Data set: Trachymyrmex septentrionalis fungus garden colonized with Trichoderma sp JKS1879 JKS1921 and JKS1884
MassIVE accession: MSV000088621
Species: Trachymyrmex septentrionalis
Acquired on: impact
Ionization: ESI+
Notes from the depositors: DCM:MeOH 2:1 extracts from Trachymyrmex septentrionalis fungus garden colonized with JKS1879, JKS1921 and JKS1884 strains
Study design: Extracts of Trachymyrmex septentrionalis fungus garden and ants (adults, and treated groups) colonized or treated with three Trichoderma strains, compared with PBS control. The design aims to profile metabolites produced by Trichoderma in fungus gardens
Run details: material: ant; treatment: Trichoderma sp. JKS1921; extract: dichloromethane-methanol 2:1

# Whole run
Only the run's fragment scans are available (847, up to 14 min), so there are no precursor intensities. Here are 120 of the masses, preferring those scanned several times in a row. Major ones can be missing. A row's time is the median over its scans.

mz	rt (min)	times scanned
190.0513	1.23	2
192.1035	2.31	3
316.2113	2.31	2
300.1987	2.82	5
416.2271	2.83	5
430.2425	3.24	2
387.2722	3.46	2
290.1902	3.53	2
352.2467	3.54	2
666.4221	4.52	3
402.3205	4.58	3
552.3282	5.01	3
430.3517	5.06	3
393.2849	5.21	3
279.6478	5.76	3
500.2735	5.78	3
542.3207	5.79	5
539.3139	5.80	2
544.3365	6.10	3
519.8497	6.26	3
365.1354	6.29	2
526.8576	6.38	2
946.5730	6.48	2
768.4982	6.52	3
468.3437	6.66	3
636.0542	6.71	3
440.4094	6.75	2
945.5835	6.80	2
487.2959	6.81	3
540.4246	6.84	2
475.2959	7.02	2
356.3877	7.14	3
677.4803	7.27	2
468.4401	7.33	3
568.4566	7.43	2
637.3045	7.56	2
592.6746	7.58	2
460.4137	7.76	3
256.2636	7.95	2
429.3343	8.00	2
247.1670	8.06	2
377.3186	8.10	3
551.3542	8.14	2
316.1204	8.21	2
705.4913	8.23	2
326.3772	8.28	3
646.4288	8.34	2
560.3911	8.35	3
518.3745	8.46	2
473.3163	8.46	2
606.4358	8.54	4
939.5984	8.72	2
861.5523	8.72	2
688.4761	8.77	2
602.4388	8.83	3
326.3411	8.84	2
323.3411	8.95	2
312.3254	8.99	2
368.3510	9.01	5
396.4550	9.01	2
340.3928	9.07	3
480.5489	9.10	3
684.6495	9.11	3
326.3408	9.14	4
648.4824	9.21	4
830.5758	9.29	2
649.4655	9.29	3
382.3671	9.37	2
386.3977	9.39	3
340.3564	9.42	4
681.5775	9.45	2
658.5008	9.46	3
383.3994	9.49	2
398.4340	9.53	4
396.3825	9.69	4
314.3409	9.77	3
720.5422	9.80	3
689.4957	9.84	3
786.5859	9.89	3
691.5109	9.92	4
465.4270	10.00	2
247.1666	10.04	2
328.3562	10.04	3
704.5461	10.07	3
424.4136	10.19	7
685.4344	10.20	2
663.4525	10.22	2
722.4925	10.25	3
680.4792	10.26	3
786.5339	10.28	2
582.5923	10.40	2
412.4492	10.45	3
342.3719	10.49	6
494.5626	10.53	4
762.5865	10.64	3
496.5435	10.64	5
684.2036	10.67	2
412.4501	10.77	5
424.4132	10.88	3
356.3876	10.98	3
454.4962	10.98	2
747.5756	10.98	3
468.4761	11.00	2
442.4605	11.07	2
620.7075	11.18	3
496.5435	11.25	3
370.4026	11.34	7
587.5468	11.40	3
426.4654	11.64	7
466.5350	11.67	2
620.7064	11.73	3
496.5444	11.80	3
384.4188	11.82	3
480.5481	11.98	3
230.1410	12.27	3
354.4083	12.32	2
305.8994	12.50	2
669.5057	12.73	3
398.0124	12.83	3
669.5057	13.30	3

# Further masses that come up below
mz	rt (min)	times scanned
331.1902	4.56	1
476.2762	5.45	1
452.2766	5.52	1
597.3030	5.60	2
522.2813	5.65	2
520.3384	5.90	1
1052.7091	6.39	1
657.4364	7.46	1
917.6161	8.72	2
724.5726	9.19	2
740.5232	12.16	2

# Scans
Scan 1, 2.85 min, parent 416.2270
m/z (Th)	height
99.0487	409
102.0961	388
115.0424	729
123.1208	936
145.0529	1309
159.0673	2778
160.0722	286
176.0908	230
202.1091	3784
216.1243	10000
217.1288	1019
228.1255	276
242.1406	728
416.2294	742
C20H34NO8+; most likely C20H33NO8 as [M+H]+. No structure assigned.
Candidates for C20H33NO8 [M+H]+, with the chance of each:
COC(=O)CCC(=O)OCCN1C(C)(C)CC(OC(=O)CCC(=O)O)CC1(C)C (in silico): 0.17
none of these: 0.83
Fragment ions:
145.0529 = C9H7NO+•
159.0673 = C7H11O4+
202.1091 = C9H16NO4+
216.1243 = C10H18NO4+
242.1406 = C12H20NO4+
416.2294 = C20H34NO8+ precursor

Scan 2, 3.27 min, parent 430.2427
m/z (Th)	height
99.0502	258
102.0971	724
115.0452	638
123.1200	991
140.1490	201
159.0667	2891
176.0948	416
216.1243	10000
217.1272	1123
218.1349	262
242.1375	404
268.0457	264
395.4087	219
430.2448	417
Tentatively COC(=O)CCC(=O)OCCN1C(C)(C)CC(OC(=O)CCC(=O)OC)CC1(C)C (C21H35NO8, [M+H]+). A better scan would help confirm this.
Candidates for C21H35NO8 [M+H]+, with the chance of each:
COC(=O)CCC(=O)OCCN1C(C)(C)CC(OC(=O)CCC(=O)OC)CC1(C)C: 0.62
none of these: 0.38
Fragment ions:
159.0667 = C7H11O4+
216.1243 = C10H18NO4+
430.2448 = C21H36NO8+ precursor

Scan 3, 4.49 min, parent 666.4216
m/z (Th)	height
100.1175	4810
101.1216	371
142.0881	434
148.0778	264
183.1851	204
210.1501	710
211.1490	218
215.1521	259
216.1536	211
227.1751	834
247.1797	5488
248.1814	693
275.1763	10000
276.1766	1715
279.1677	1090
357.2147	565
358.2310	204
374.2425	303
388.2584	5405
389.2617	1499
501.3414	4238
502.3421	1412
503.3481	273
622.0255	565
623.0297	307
C37H56N5O6+; most likely C37H55N5O6 as [M+H]+. No structure assigned. Class: Carboxylic acids and derivatives.
Fragment ions:
142.0881 = C7H12NO2+
210.1501 = C12H20NO2+
275.1763 = C16H23N2O2+
276.1766 = C20H22N+
279.1677 = C10H23N4O5+
357.2147 = C16H29N4O5+
388.2584 = C17H34N5O5+
501.3414 = C34H45O3+

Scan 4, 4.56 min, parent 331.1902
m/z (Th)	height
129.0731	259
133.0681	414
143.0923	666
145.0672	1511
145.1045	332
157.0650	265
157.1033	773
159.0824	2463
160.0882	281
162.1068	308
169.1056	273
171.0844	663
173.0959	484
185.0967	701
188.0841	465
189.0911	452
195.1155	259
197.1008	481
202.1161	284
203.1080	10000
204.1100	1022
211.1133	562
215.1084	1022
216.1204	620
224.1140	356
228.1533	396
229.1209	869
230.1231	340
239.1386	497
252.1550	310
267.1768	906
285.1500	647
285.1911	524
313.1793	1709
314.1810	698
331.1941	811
[M+H]+ of C20H26O4; probably 15-Hydroxy-7-oxodehydroabietic acid, CC(C)(O)c1ccc2c(c1)C(=O)CC1C(C)(C(=O)O)CCCC21C or a near isomer. Class: Prenol lipids.
Candidates for C20H26O4 [M+H]+, with the chance of each:
15-Hydroxy-7-oxodehydroabietic acid, CC(C)(O)c1ccc2c(c1)C(=O)CC1C(C)(C(=O)O)CCCC21C: 0.31
none of these: 0.69
Fragment ions:
157.1033 = C12H13+
159.0824 = C11H11O+
173.0959 = C12H13O+
185.0967 = C13H13O+
189.0911 = C12H13O2+
203.1080 = C13H15O2+
211.1133 = C15H15O+
215.1084 = C14H15O2+
267.1768 = C19H23O+
285.1500 = C18H21O3+
313.1793 = C20H25O3+
331.1941 = C20H27O4+ precursor

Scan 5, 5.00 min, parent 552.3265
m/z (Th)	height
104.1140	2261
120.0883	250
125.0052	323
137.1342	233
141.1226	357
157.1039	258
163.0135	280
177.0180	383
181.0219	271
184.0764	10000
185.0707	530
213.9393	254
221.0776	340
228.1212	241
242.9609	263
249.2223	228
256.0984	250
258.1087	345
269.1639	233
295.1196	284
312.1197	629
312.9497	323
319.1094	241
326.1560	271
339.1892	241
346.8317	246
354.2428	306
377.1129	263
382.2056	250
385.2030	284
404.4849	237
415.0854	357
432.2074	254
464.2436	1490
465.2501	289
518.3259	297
Tentatively the lipid LPC 18:2;O2 (C26H50NO9P, [M+H]+). A better scan would help confirm this.
Fragment ions:
184.0764 = C12H10NO+
464.2436 = C21H39NO8P+

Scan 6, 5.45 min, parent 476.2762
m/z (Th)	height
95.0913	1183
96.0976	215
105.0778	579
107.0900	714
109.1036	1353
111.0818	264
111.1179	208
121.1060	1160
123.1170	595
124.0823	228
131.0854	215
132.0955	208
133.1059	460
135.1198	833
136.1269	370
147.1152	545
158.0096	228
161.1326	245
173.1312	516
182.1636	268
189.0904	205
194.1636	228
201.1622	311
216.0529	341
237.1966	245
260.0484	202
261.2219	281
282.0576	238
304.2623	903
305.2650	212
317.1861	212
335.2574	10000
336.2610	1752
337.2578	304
lysophosphatidylethanolamine; LPE 18:3; C23H42NO7P; [M+H]+.
Fragment ions:
123.1170 = C9H15+
335.2574 = C21H35O3+

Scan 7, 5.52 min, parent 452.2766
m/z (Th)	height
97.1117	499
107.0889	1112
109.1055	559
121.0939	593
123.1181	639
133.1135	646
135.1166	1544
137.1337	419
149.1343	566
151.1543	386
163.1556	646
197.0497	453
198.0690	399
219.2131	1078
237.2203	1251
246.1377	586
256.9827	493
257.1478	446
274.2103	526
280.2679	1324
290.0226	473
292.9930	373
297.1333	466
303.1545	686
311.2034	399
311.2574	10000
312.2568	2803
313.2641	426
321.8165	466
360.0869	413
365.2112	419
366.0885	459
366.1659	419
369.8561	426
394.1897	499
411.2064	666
lysophosphatidylethanolamine; LPE 16:1; C21H42NO7P; [M+H]+. The chain is known only by its carbons and double bonds.
Fragment ions:
123.1181 = C9H15+
135.1166 = C10H15+
137.1337 = C10H17+
149.1343 = C11H17+
219.2131 = C16H27+
311.2574 = C19H35O3+
312.2568 = C18H34NO3+
365.2112 = C17H34O6P+

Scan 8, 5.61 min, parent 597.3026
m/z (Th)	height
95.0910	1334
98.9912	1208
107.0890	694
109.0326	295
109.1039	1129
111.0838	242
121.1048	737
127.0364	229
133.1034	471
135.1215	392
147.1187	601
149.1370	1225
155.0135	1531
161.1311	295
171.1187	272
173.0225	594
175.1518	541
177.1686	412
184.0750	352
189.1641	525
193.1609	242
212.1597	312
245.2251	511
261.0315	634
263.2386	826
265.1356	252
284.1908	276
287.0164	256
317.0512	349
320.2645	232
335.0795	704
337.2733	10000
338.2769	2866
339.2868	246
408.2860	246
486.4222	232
Probably LPI 18:2, C27H49O12P, as [M+H]+. A better scan would help confirm this.
Fragment ions:
147.1187 = C11H15+
173.0225 = C3H10O6P+
189.1641 = C14H21+
261.0315 = C13H10O4P+
263.2386 = C18H31O+
337.2733 = C21H37O3+

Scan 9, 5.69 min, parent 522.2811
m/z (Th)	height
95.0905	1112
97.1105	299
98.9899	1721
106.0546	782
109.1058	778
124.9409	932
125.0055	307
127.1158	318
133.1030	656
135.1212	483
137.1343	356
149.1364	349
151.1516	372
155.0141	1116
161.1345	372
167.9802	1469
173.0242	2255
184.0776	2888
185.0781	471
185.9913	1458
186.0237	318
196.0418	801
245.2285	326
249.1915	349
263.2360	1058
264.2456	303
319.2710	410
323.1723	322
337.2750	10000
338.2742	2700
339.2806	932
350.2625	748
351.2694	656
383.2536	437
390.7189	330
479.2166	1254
Probably LPS 18:2, C24H44NO9P, as [M+H]+.
Fragment ions:
133.1030 = C10H13+
184.0776 = C12H10NO+
337.2750 = C21H37O3+
351.2694 = C18H40O4P+

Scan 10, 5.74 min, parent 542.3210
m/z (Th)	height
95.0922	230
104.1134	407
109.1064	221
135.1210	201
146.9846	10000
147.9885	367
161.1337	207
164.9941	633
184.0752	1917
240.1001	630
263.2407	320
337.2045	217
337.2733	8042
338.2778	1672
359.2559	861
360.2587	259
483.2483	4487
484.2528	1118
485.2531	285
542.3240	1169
C26H50NNaO7P+; most likely C26H50NO7P as [M+Na]+. No structure assigned. Class: Glycerophospholipids.
Fragment ions:
146.9846 = C4H4O4P+
164.9941 = C2H7NaO5P+
359.2559 = C21H36NaO3+
483.2483 = C23H41NaO7P+
542.3240 = C26H50NNaO7P+ precursor

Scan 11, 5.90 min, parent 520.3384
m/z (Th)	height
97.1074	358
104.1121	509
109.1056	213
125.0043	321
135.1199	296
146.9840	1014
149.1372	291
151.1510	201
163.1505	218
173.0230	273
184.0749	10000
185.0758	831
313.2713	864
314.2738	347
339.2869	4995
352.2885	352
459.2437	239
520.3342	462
Tentatively the lipid LPC 18:2 (C26H50NO7P, [M+H]+).
Fragment ions:
146.9840 = C4H4O4P+
184.0749 = C5H15NO4P+

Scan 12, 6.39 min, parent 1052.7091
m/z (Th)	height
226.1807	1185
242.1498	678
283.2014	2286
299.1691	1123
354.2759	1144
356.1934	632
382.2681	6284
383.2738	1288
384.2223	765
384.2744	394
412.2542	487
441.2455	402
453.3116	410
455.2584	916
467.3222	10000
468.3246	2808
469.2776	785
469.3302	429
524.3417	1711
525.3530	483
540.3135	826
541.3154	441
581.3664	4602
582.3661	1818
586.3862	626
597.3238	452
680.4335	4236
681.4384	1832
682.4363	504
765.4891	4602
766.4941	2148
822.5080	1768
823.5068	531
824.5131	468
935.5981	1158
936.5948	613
Tentatively CCCCCCCC(=O)NC(C)(CC)C(=O)NCC(=O)NC(C(=O)NC(C)(C)C(=O)NCC(=O)NCC(=O)NC(C(=O)NC(C)(C)C(=O)NCC(=O)NC(C(=O)NC(CO)CC(C)C)C(C)CC)C(C)C)C(C)C or a related isomer (C51H93N11O12, [M+H]+). Class: Polypeptides.
Candidates for C51H93N11O12 [M+H]+, with the chance of each:
CCCCCCCC(=O)NC(C)(CC)C(=O)NCC(=O)NC(C(=O)NC(C)(C)C(=O)NCC(=O)NCC(=O)NC(C(=O)NC(C)(C)C(=O)NCC(=O)NC(C(=O)NC(CO)CC(C)C)C(C)CC)C(C)C)C(C)C: 0.31
Hypocrin NPDG G, CCCCCCCC(=O)NC(C)(C)C(=O)NCC(=O)NC(CC(C)C)C(=O)NC(C)(C)C(=O)NCC(=O)NCC(=O)NC(C(=O)NC(C)(C)C(=O)NCC(=O)NC(C(=O)NC(CO)CC(C)C)C(C)CC)C(C)C: 0.04
none of these: 0.65
Fragment ions:
226.1807 = C13H24NO2+
935.5981 = C45H79N10O11+
936.5948 = C44H78N11O11+

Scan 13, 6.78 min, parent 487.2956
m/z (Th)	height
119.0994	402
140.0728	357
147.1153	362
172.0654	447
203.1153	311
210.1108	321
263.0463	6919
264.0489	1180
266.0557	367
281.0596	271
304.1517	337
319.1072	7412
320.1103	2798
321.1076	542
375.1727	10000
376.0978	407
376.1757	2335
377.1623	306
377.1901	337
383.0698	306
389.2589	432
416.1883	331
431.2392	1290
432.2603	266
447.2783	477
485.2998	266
Tentatively CC(C)(C)c1cc2c(c(C(C)(C)C)c1)OP(=O)(O)Oc1c(cc(C(C)(C)C)cc1C(C)(C)C)C2 (C29H43O4P, [M+H]+).
Candidates for C29H43O4P [M+H]+, with the chance of each:
CC(C)(C)c1cc2c(c(C(C)(C)C)c1)OP(=O)(O)Oc1c(cc(C(C)(C)C)cc1C(C)(C)C)C2: 0.56
none of these: 0.44
Fragment ions:
263.0463 = C13H12O4P+
375.1727 = C21H28O4P+
431.2392 = C25H36O4P+

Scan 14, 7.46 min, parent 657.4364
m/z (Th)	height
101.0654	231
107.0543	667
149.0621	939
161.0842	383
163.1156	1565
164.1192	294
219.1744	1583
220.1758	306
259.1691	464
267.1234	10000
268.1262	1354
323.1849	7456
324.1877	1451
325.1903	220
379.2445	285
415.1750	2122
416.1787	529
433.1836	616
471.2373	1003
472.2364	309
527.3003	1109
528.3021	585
Tentatively CC(C)(C)c1cc(CCC(=O)OCC(CO)(CO)COC(=O)CCc2cc(C(C)(C)C)c(O)c(C(C)(C)C)c2)cc(C(C)(C)C)c1O (C39H60O8, [M+H]+). Class: Benzene and substituted derivatives.
Candidates for C39H60O8 [M+H]+, with the chance of each:
CC(C)(C)c1cc(CCC(=O)OCC(CO)(CO)COC(=O)CCc2cc(C(C)(C)C)c(O)c(C(C)(C)C)c2)cc(C(C)(C)C)c1O: 0.65
CC(C)(C)c1cc(CCC(=O)OCC(C)(COC(=O)CCc2cc(C(C)(C)C)c(O)c(C(C)(C)C)c2)C(O)O)cc(C(C)(C)C)c1O: 0.07
none of these: 0.28
Fragment ions:
219.1744 = C15H23O+
259.1691 = C17H23O2+
267.1234 = C14H19O5+
323.1849 = C18H27O5+
415.1750 = C23H27O7+
471.2373 = C27H35O7+
527.3003 = C31H43O7+

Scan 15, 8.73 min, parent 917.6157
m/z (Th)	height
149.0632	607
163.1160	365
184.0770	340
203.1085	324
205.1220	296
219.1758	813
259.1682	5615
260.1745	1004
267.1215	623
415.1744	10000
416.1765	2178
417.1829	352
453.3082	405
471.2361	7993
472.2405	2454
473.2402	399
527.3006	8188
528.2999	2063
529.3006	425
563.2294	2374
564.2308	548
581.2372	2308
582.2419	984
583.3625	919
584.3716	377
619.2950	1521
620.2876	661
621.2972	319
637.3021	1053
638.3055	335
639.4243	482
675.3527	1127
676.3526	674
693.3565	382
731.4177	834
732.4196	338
[M+H]+ of C56H84O10, probably CC(C)(C)c1cc(CCC(=O)OCC(CO)(COC(=O)CCc2cc(C(C)(C)C)c(O)c(C(C)(C)C)c2)COC(=O)CCc2cc(C(C)(C)C)c(O)c(C(C)(C)C)c2)cc(C(C)(C)C)c1O.
Candidates for C56H84O10 [M+H]+, with the chance of each:
CC(C)(C)c1cc(CCC(=O)OCC(CO)(COC(=O)CCc2cc(C(C)(C)C)c(O)c(C(C)(C)C)c2)COC(=O)CCc2cc(C(C)(C)C)c(O)c(C(C)(C)C)c2)cc(C(C)(C)C)c1O: 0.73
none of these: 0.27
Fragment ions:
219.1758 = C15H23O+ from *Cc1cc(C(C)(C)C)c(O)c(C(C)(C)C)c1
453.3082 = C22H45O9+
471.2361 = C34H31O2+
527.3006 = C31H43O7+
528.2999 = C27H44O10+•
563.2294 = C32H35O9+
581.2372 = C32H37O10+
583.3625 = C35H51O7+
619.2950 = C36H43O9+
637.3021 = C36H45O10+
639.4243 = C39H59O7+
675.3527 = C40H51O9+
731.4177 = C44H59O9+

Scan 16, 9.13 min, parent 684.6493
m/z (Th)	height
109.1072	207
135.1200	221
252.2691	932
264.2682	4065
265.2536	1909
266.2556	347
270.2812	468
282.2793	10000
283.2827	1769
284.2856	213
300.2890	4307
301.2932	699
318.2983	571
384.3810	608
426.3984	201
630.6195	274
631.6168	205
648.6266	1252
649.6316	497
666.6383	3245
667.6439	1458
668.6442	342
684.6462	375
Tentatively the lipid Cer 42:0;O4 (C42H85NO5, [M+H]+).
Fragment ions:
252.2691 = C17H34N+
264.2682 = C18H34N+
265.2536 = C18H33O+
270.2812 = C17H36NO+
282.2793 = C18H36NO+
300.2890 = C18H38NO2+
666.6383 = C42H84NO4+
684.6462 = C42H86NO5+ precursor

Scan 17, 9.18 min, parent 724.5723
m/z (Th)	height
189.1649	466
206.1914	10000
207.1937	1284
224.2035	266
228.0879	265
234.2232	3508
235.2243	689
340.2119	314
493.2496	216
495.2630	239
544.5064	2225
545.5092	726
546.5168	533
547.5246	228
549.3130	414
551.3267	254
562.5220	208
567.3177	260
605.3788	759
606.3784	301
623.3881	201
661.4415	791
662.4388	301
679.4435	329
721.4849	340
Tentatively the lipid HexCer 36:3;O2 (C42H77NO8, [M+H]+).
Fragment ions:
189.1649 = C14H21+
206.1914 = C14H24N+
234.2232 = C16H28N+

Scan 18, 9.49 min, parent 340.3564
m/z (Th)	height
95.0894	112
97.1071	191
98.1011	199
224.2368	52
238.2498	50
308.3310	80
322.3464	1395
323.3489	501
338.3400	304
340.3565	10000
C22H46NO+; most likely C22H45NO as [M+H]+. No structure assigned.
Candidates for C22H45NO [M+H]+, with the chance of each:
2-[[(Z)-icos-11-enyl]amino]ethanol, CCCCCCCCC=CCCCCCCCCCCNCCO: 0.28
3-(nonadec-1-enylamino)propan-1-ol, CCCCCCCCCCCCCCCCCC=CNCCCO: 0.06
CCCCCCCCCCCCCCCCC1CCC(O)C(C)N1 (in silico): 0.03
none of these: 0.63
Fragment ions:
308.3310 = C21H42N+
322.3464 = C22H44N+
340.3565 = C22H46NO+ precursor

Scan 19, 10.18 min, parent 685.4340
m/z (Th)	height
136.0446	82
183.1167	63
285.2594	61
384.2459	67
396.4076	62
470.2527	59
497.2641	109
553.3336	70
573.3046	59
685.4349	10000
[M+Na]+ of C42H63O4P, probably Tris(2,4-di-tert-butylphenyl)phosphate, CC(C)(C)c1ccc(OP(=O)(Oc2ccc(C(C)(C)C)cc2C(C)(C)C)Oc2ccc(C(C)(C)C)cc2C(C)(C)C)c(C(C)(C)C)c1. Class: Organic phosphoric acids and derivatives. This ion alone may not settle the call.
Fragment ions:
285.2594 = C21H33+
685.4349 = C42H63NaO4P+ precursor

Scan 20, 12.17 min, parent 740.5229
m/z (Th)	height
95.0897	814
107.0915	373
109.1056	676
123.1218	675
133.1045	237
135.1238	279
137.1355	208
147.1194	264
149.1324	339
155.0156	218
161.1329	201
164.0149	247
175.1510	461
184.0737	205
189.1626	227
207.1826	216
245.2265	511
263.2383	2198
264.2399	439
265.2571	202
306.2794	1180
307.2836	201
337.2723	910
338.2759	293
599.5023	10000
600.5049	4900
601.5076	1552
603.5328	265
Level 3: PE 36:4 | C41H74NO8P | [M+H]+.
Fragment ions:
245.2265 = C18H29+
263.2383 = C18H31O+
306.2794 = C20H36NO+

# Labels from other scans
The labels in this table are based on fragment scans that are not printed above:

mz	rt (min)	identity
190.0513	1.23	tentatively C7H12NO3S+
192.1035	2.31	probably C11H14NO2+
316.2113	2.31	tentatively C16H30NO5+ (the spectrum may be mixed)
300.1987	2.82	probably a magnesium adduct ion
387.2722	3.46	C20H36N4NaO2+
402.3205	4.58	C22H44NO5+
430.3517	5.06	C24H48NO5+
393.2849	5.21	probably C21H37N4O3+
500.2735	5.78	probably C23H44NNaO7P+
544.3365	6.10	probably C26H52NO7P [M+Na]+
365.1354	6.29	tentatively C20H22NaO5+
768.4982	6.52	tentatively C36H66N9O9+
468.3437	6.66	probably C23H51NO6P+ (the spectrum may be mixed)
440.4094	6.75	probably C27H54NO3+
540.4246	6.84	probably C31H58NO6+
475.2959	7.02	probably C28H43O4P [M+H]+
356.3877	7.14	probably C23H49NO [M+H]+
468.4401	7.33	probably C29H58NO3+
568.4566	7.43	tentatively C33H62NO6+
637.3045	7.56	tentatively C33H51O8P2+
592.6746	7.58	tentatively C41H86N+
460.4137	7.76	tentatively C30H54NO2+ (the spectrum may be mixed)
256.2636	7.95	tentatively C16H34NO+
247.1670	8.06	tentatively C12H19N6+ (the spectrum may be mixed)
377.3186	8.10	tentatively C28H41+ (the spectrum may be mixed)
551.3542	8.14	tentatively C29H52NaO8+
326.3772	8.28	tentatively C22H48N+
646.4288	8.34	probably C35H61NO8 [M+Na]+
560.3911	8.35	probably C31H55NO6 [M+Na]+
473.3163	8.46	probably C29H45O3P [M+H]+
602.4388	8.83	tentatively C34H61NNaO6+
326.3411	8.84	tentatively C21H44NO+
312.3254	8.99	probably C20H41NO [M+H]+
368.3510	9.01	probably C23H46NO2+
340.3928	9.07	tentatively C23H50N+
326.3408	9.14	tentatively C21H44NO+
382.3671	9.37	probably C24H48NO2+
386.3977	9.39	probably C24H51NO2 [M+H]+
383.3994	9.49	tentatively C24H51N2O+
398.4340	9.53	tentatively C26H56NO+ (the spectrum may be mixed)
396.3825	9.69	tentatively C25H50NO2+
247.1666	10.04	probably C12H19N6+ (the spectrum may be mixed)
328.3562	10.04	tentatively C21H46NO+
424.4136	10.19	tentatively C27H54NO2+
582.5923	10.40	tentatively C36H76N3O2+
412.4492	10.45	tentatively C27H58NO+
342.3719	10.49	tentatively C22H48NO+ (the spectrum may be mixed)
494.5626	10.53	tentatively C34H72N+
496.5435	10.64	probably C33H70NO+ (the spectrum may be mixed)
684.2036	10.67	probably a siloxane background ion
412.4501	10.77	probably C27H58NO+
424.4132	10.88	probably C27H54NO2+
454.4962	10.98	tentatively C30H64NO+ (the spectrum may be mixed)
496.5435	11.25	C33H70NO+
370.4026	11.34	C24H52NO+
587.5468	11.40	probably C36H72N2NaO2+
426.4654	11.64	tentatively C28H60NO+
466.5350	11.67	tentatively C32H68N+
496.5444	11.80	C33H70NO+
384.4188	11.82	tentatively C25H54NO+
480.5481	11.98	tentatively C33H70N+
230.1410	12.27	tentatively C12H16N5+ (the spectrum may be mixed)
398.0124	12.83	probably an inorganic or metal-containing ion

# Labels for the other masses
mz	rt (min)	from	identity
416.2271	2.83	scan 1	probably C20H33NO8 [M+H]+
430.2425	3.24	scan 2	tentatively COC(=O)CCC(=O)OCCN1C(C)(C)CC(OC(=O)CCC(=O)OC)CC1(C)C, C21H35NO8 [M+H]+, usually a lab contaminant
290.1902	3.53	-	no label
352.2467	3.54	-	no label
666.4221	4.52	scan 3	probably C37H55N5O6 [M+H]+
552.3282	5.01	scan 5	tentatively LPC 18:2;O2, C26H50NO9P [M+H]+
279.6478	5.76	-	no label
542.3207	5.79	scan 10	probably C26H50NO7P [M+Na]+
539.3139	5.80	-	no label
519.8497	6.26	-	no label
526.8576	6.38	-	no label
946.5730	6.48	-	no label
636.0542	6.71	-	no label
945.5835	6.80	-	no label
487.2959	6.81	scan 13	tentatively CC(C)(C)c1cc2c(c(C(C)(C)C)c1)OP(=O)(O)Oc1c(cc(C(C)(C)C)cc1C(C)(C)C)C2, C29H43O4P [M+H]+, usually a lab contaminant
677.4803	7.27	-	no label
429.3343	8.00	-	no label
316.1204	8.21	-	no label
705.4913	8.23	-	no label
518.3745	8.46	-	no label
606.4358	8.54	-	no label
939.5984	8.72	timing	probably [M+Na]+ of the molecule that gives 917.6161 (C56H84O10), usually a lab contaminant
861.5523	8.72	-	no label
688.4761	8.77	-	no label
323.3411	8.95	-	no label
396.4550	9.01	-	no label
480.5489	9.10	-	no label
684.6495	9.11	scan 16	tentatively Cer 42:0;O4, C42H85NO5 [M+H]+
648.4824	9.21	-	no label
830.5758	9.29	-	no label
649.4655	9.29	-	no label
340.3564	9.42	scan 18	probably C22H45NO [M+H]+
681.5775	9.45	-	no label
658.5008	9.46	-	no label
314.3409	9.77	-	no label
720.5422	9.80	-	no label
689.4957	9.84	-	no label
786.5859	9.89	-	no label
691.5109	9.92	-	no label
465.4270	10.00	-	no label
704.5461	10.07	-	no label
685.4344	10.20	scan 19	likely Tris(2,4-di-tert-butylphenyl)phosphate, C42H63O4P [M+Na]+, usually a lab contaminant
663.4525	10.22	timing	probably [M+H]+ of the molecule that gives 685.4344 (likely Tris(2,4-di-tert-butylphenyl)phosphate), usually a lab contaminant
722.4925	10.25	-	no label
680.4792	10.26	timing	probably [M+NH4]+ of the molecule that gives 685.4344 (likely Tris(2,4-di-tert-butylphenyl)phosphate), usually a lab contaminant
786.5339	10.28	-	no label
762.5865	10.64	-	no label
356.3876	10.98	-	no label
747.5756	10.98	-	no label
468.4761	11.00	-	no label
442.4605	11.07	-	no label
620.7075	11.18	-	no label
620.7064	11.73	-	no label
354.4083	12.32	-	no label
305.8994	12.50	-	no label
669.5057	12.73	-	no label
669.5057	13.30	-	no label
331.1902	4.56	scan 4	likely 15-Hydroxy-7-oxodehydroabietic acid or an isomer, C20H26O4 [M+H]+
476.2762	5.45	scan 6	LPE 18:3, C23H42NO7P [M+H]+
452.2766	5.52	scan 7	LPE 16:1, C21H42NO7P [M+H]+
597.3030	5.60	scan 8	likely LPI 18:2, C27H49O12P [M+H]+
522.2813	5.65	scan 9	likely LPS 18:2, C24H44NO9P [M+H]+
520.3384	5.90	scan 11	tentatively LPC 18:2, C26H50NO7P [M+H]+
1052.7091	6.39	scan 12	tentatively CCCCCCCC(=O)NC(C)(CC)C(=O)NCC(=O)NC(C(=O)NC(C)(C)C(=O)NCC(=O)NCC(=O)NC(C(=O)NC(C)(C)C(=O)NCC(=O)NC(C(=O)NC(CO)CC(C)C)C(C)CC)C(C)C)C(C)C or an isomer, C51H93N11O12 [M+H]+
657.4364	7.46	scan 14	tentatively CC(C)(C)c1cc(CCC(=O)OCC(CO)(CO)COC(=O)CCc2cc(C(C)(C)C)c(O)c(C(C)(C)C)c2)cc(C(C)(C)C)c1O, C39H60O8 [M+H]+, usually a lab contaminant
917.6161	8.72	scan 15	likely CC(C)(C)c1cc(CCC(=O)OCC(CO)(COC(=O)CCc2cc(C(C)(C)C)c(O)c(C(C)(C)C)c2)COC(=O)CCc2cc(C(C)(C)C)c(O)c(C(C)(C)C)c2)cc(C(C)(C)C)c1O, C56H84O10 [M+H]+, usually a lab contaminant
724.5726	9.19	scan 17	tentatively HexCer 36:3;O2, C42H77NO8 [M+H]+
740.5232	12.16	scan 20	PE 36:4, C41H74NO8P [M+H]+

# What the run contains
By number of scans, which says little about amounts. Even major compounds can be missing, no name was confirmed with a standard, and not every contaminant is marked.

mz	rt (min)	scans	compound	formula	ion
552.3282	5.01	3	tentatively LPC 18:2;O2	C26H50NO9P	[M+H]+
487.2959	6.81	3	tentatively CC(C)(C)c1cc2c(c(C(C)(C)C)c1)OP(=O)(O)Oc1c(cc(C(C)(C)C)cc1C(C)(C)C)C2, usually a lab contaminant	C29H43O4P	[M+H]+
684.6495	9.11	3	tentatively Cer 42:0;O4	C42H85NO5	[M+H]+
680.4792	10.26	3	likely Tris(2,4-di-tert-butylphenyl)phosphate, usually a lab contaminant	C42H63O4P	probably [M+NH4]+
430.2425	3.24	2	tentatively COC(=O)CCC(=O)OCCN1C(C)(C)CC(OC(=O)CCC(=O)OC)CC1(C)C, usually a lab contaminant	C21H35NO8	[M+H]+
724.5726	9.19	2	tentatively HexCer 36:3;O2	C42H77NO8	[M+H]+
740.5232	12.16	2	PE 36:4	C41H74NO8P	[M+H]+
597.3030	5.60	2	likely LPI 18:2	C27H49O12P	[M+H]+
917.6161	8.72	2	likely CC(C)(C)c1cc(CCC(=O)OCC(CO)(COC(=O)CCc2cc(C(C)(C)C)c(O)c(C(C)(C)C)c2)COC(=O)CCc2cc(C(C)(C)C)c(O)c(C(C)(C)C)c2)cc(C(C)(C)C)c1O, usually a lab contaminant	C56H84O10	[M+H]+
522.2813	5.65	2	likely LPS 18:2	C24H44NO9P	[M+H]+
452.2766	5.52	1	LPE 16:1	C21H42NO7P	[M+H]+
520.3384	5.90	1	tentatively LPC 18:2	C26H50NO7P	[M+H]+
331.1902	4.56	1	likely 15-Hydroxy-7-oxodehydroabietic acid or an isomer	C20H26O4	[M+H]+
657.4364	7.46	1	tentatively CC(C)(C)c1cc(CCC(=O)OCC(CO)(CO)COC(=O)CCc2cc(C(C)(C)C)c(O)c(C(C)(C)C)c2)cc(C(C)(C)C)c1O, usually a lab contaminant	C39H60O8	[M+H]+
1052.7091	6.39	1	tentatively CCCCCCCC(=O)NC(C)(CC)C(=O)NCC(=O)NC(C(=O)NC(C)(C)C(=O)NCC(=O)NCC(=O)NC(C(=O)NC(C)(C)C(=O)NCC(=O)NC(C(=O)NC(CO)CC(C)C)C(C)CC)C(C)C)C(C)C or an isomer	C51H93N11O12	[M+H]+
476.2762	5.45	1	LPE 18:3	C23H42NO7P	[M+H]+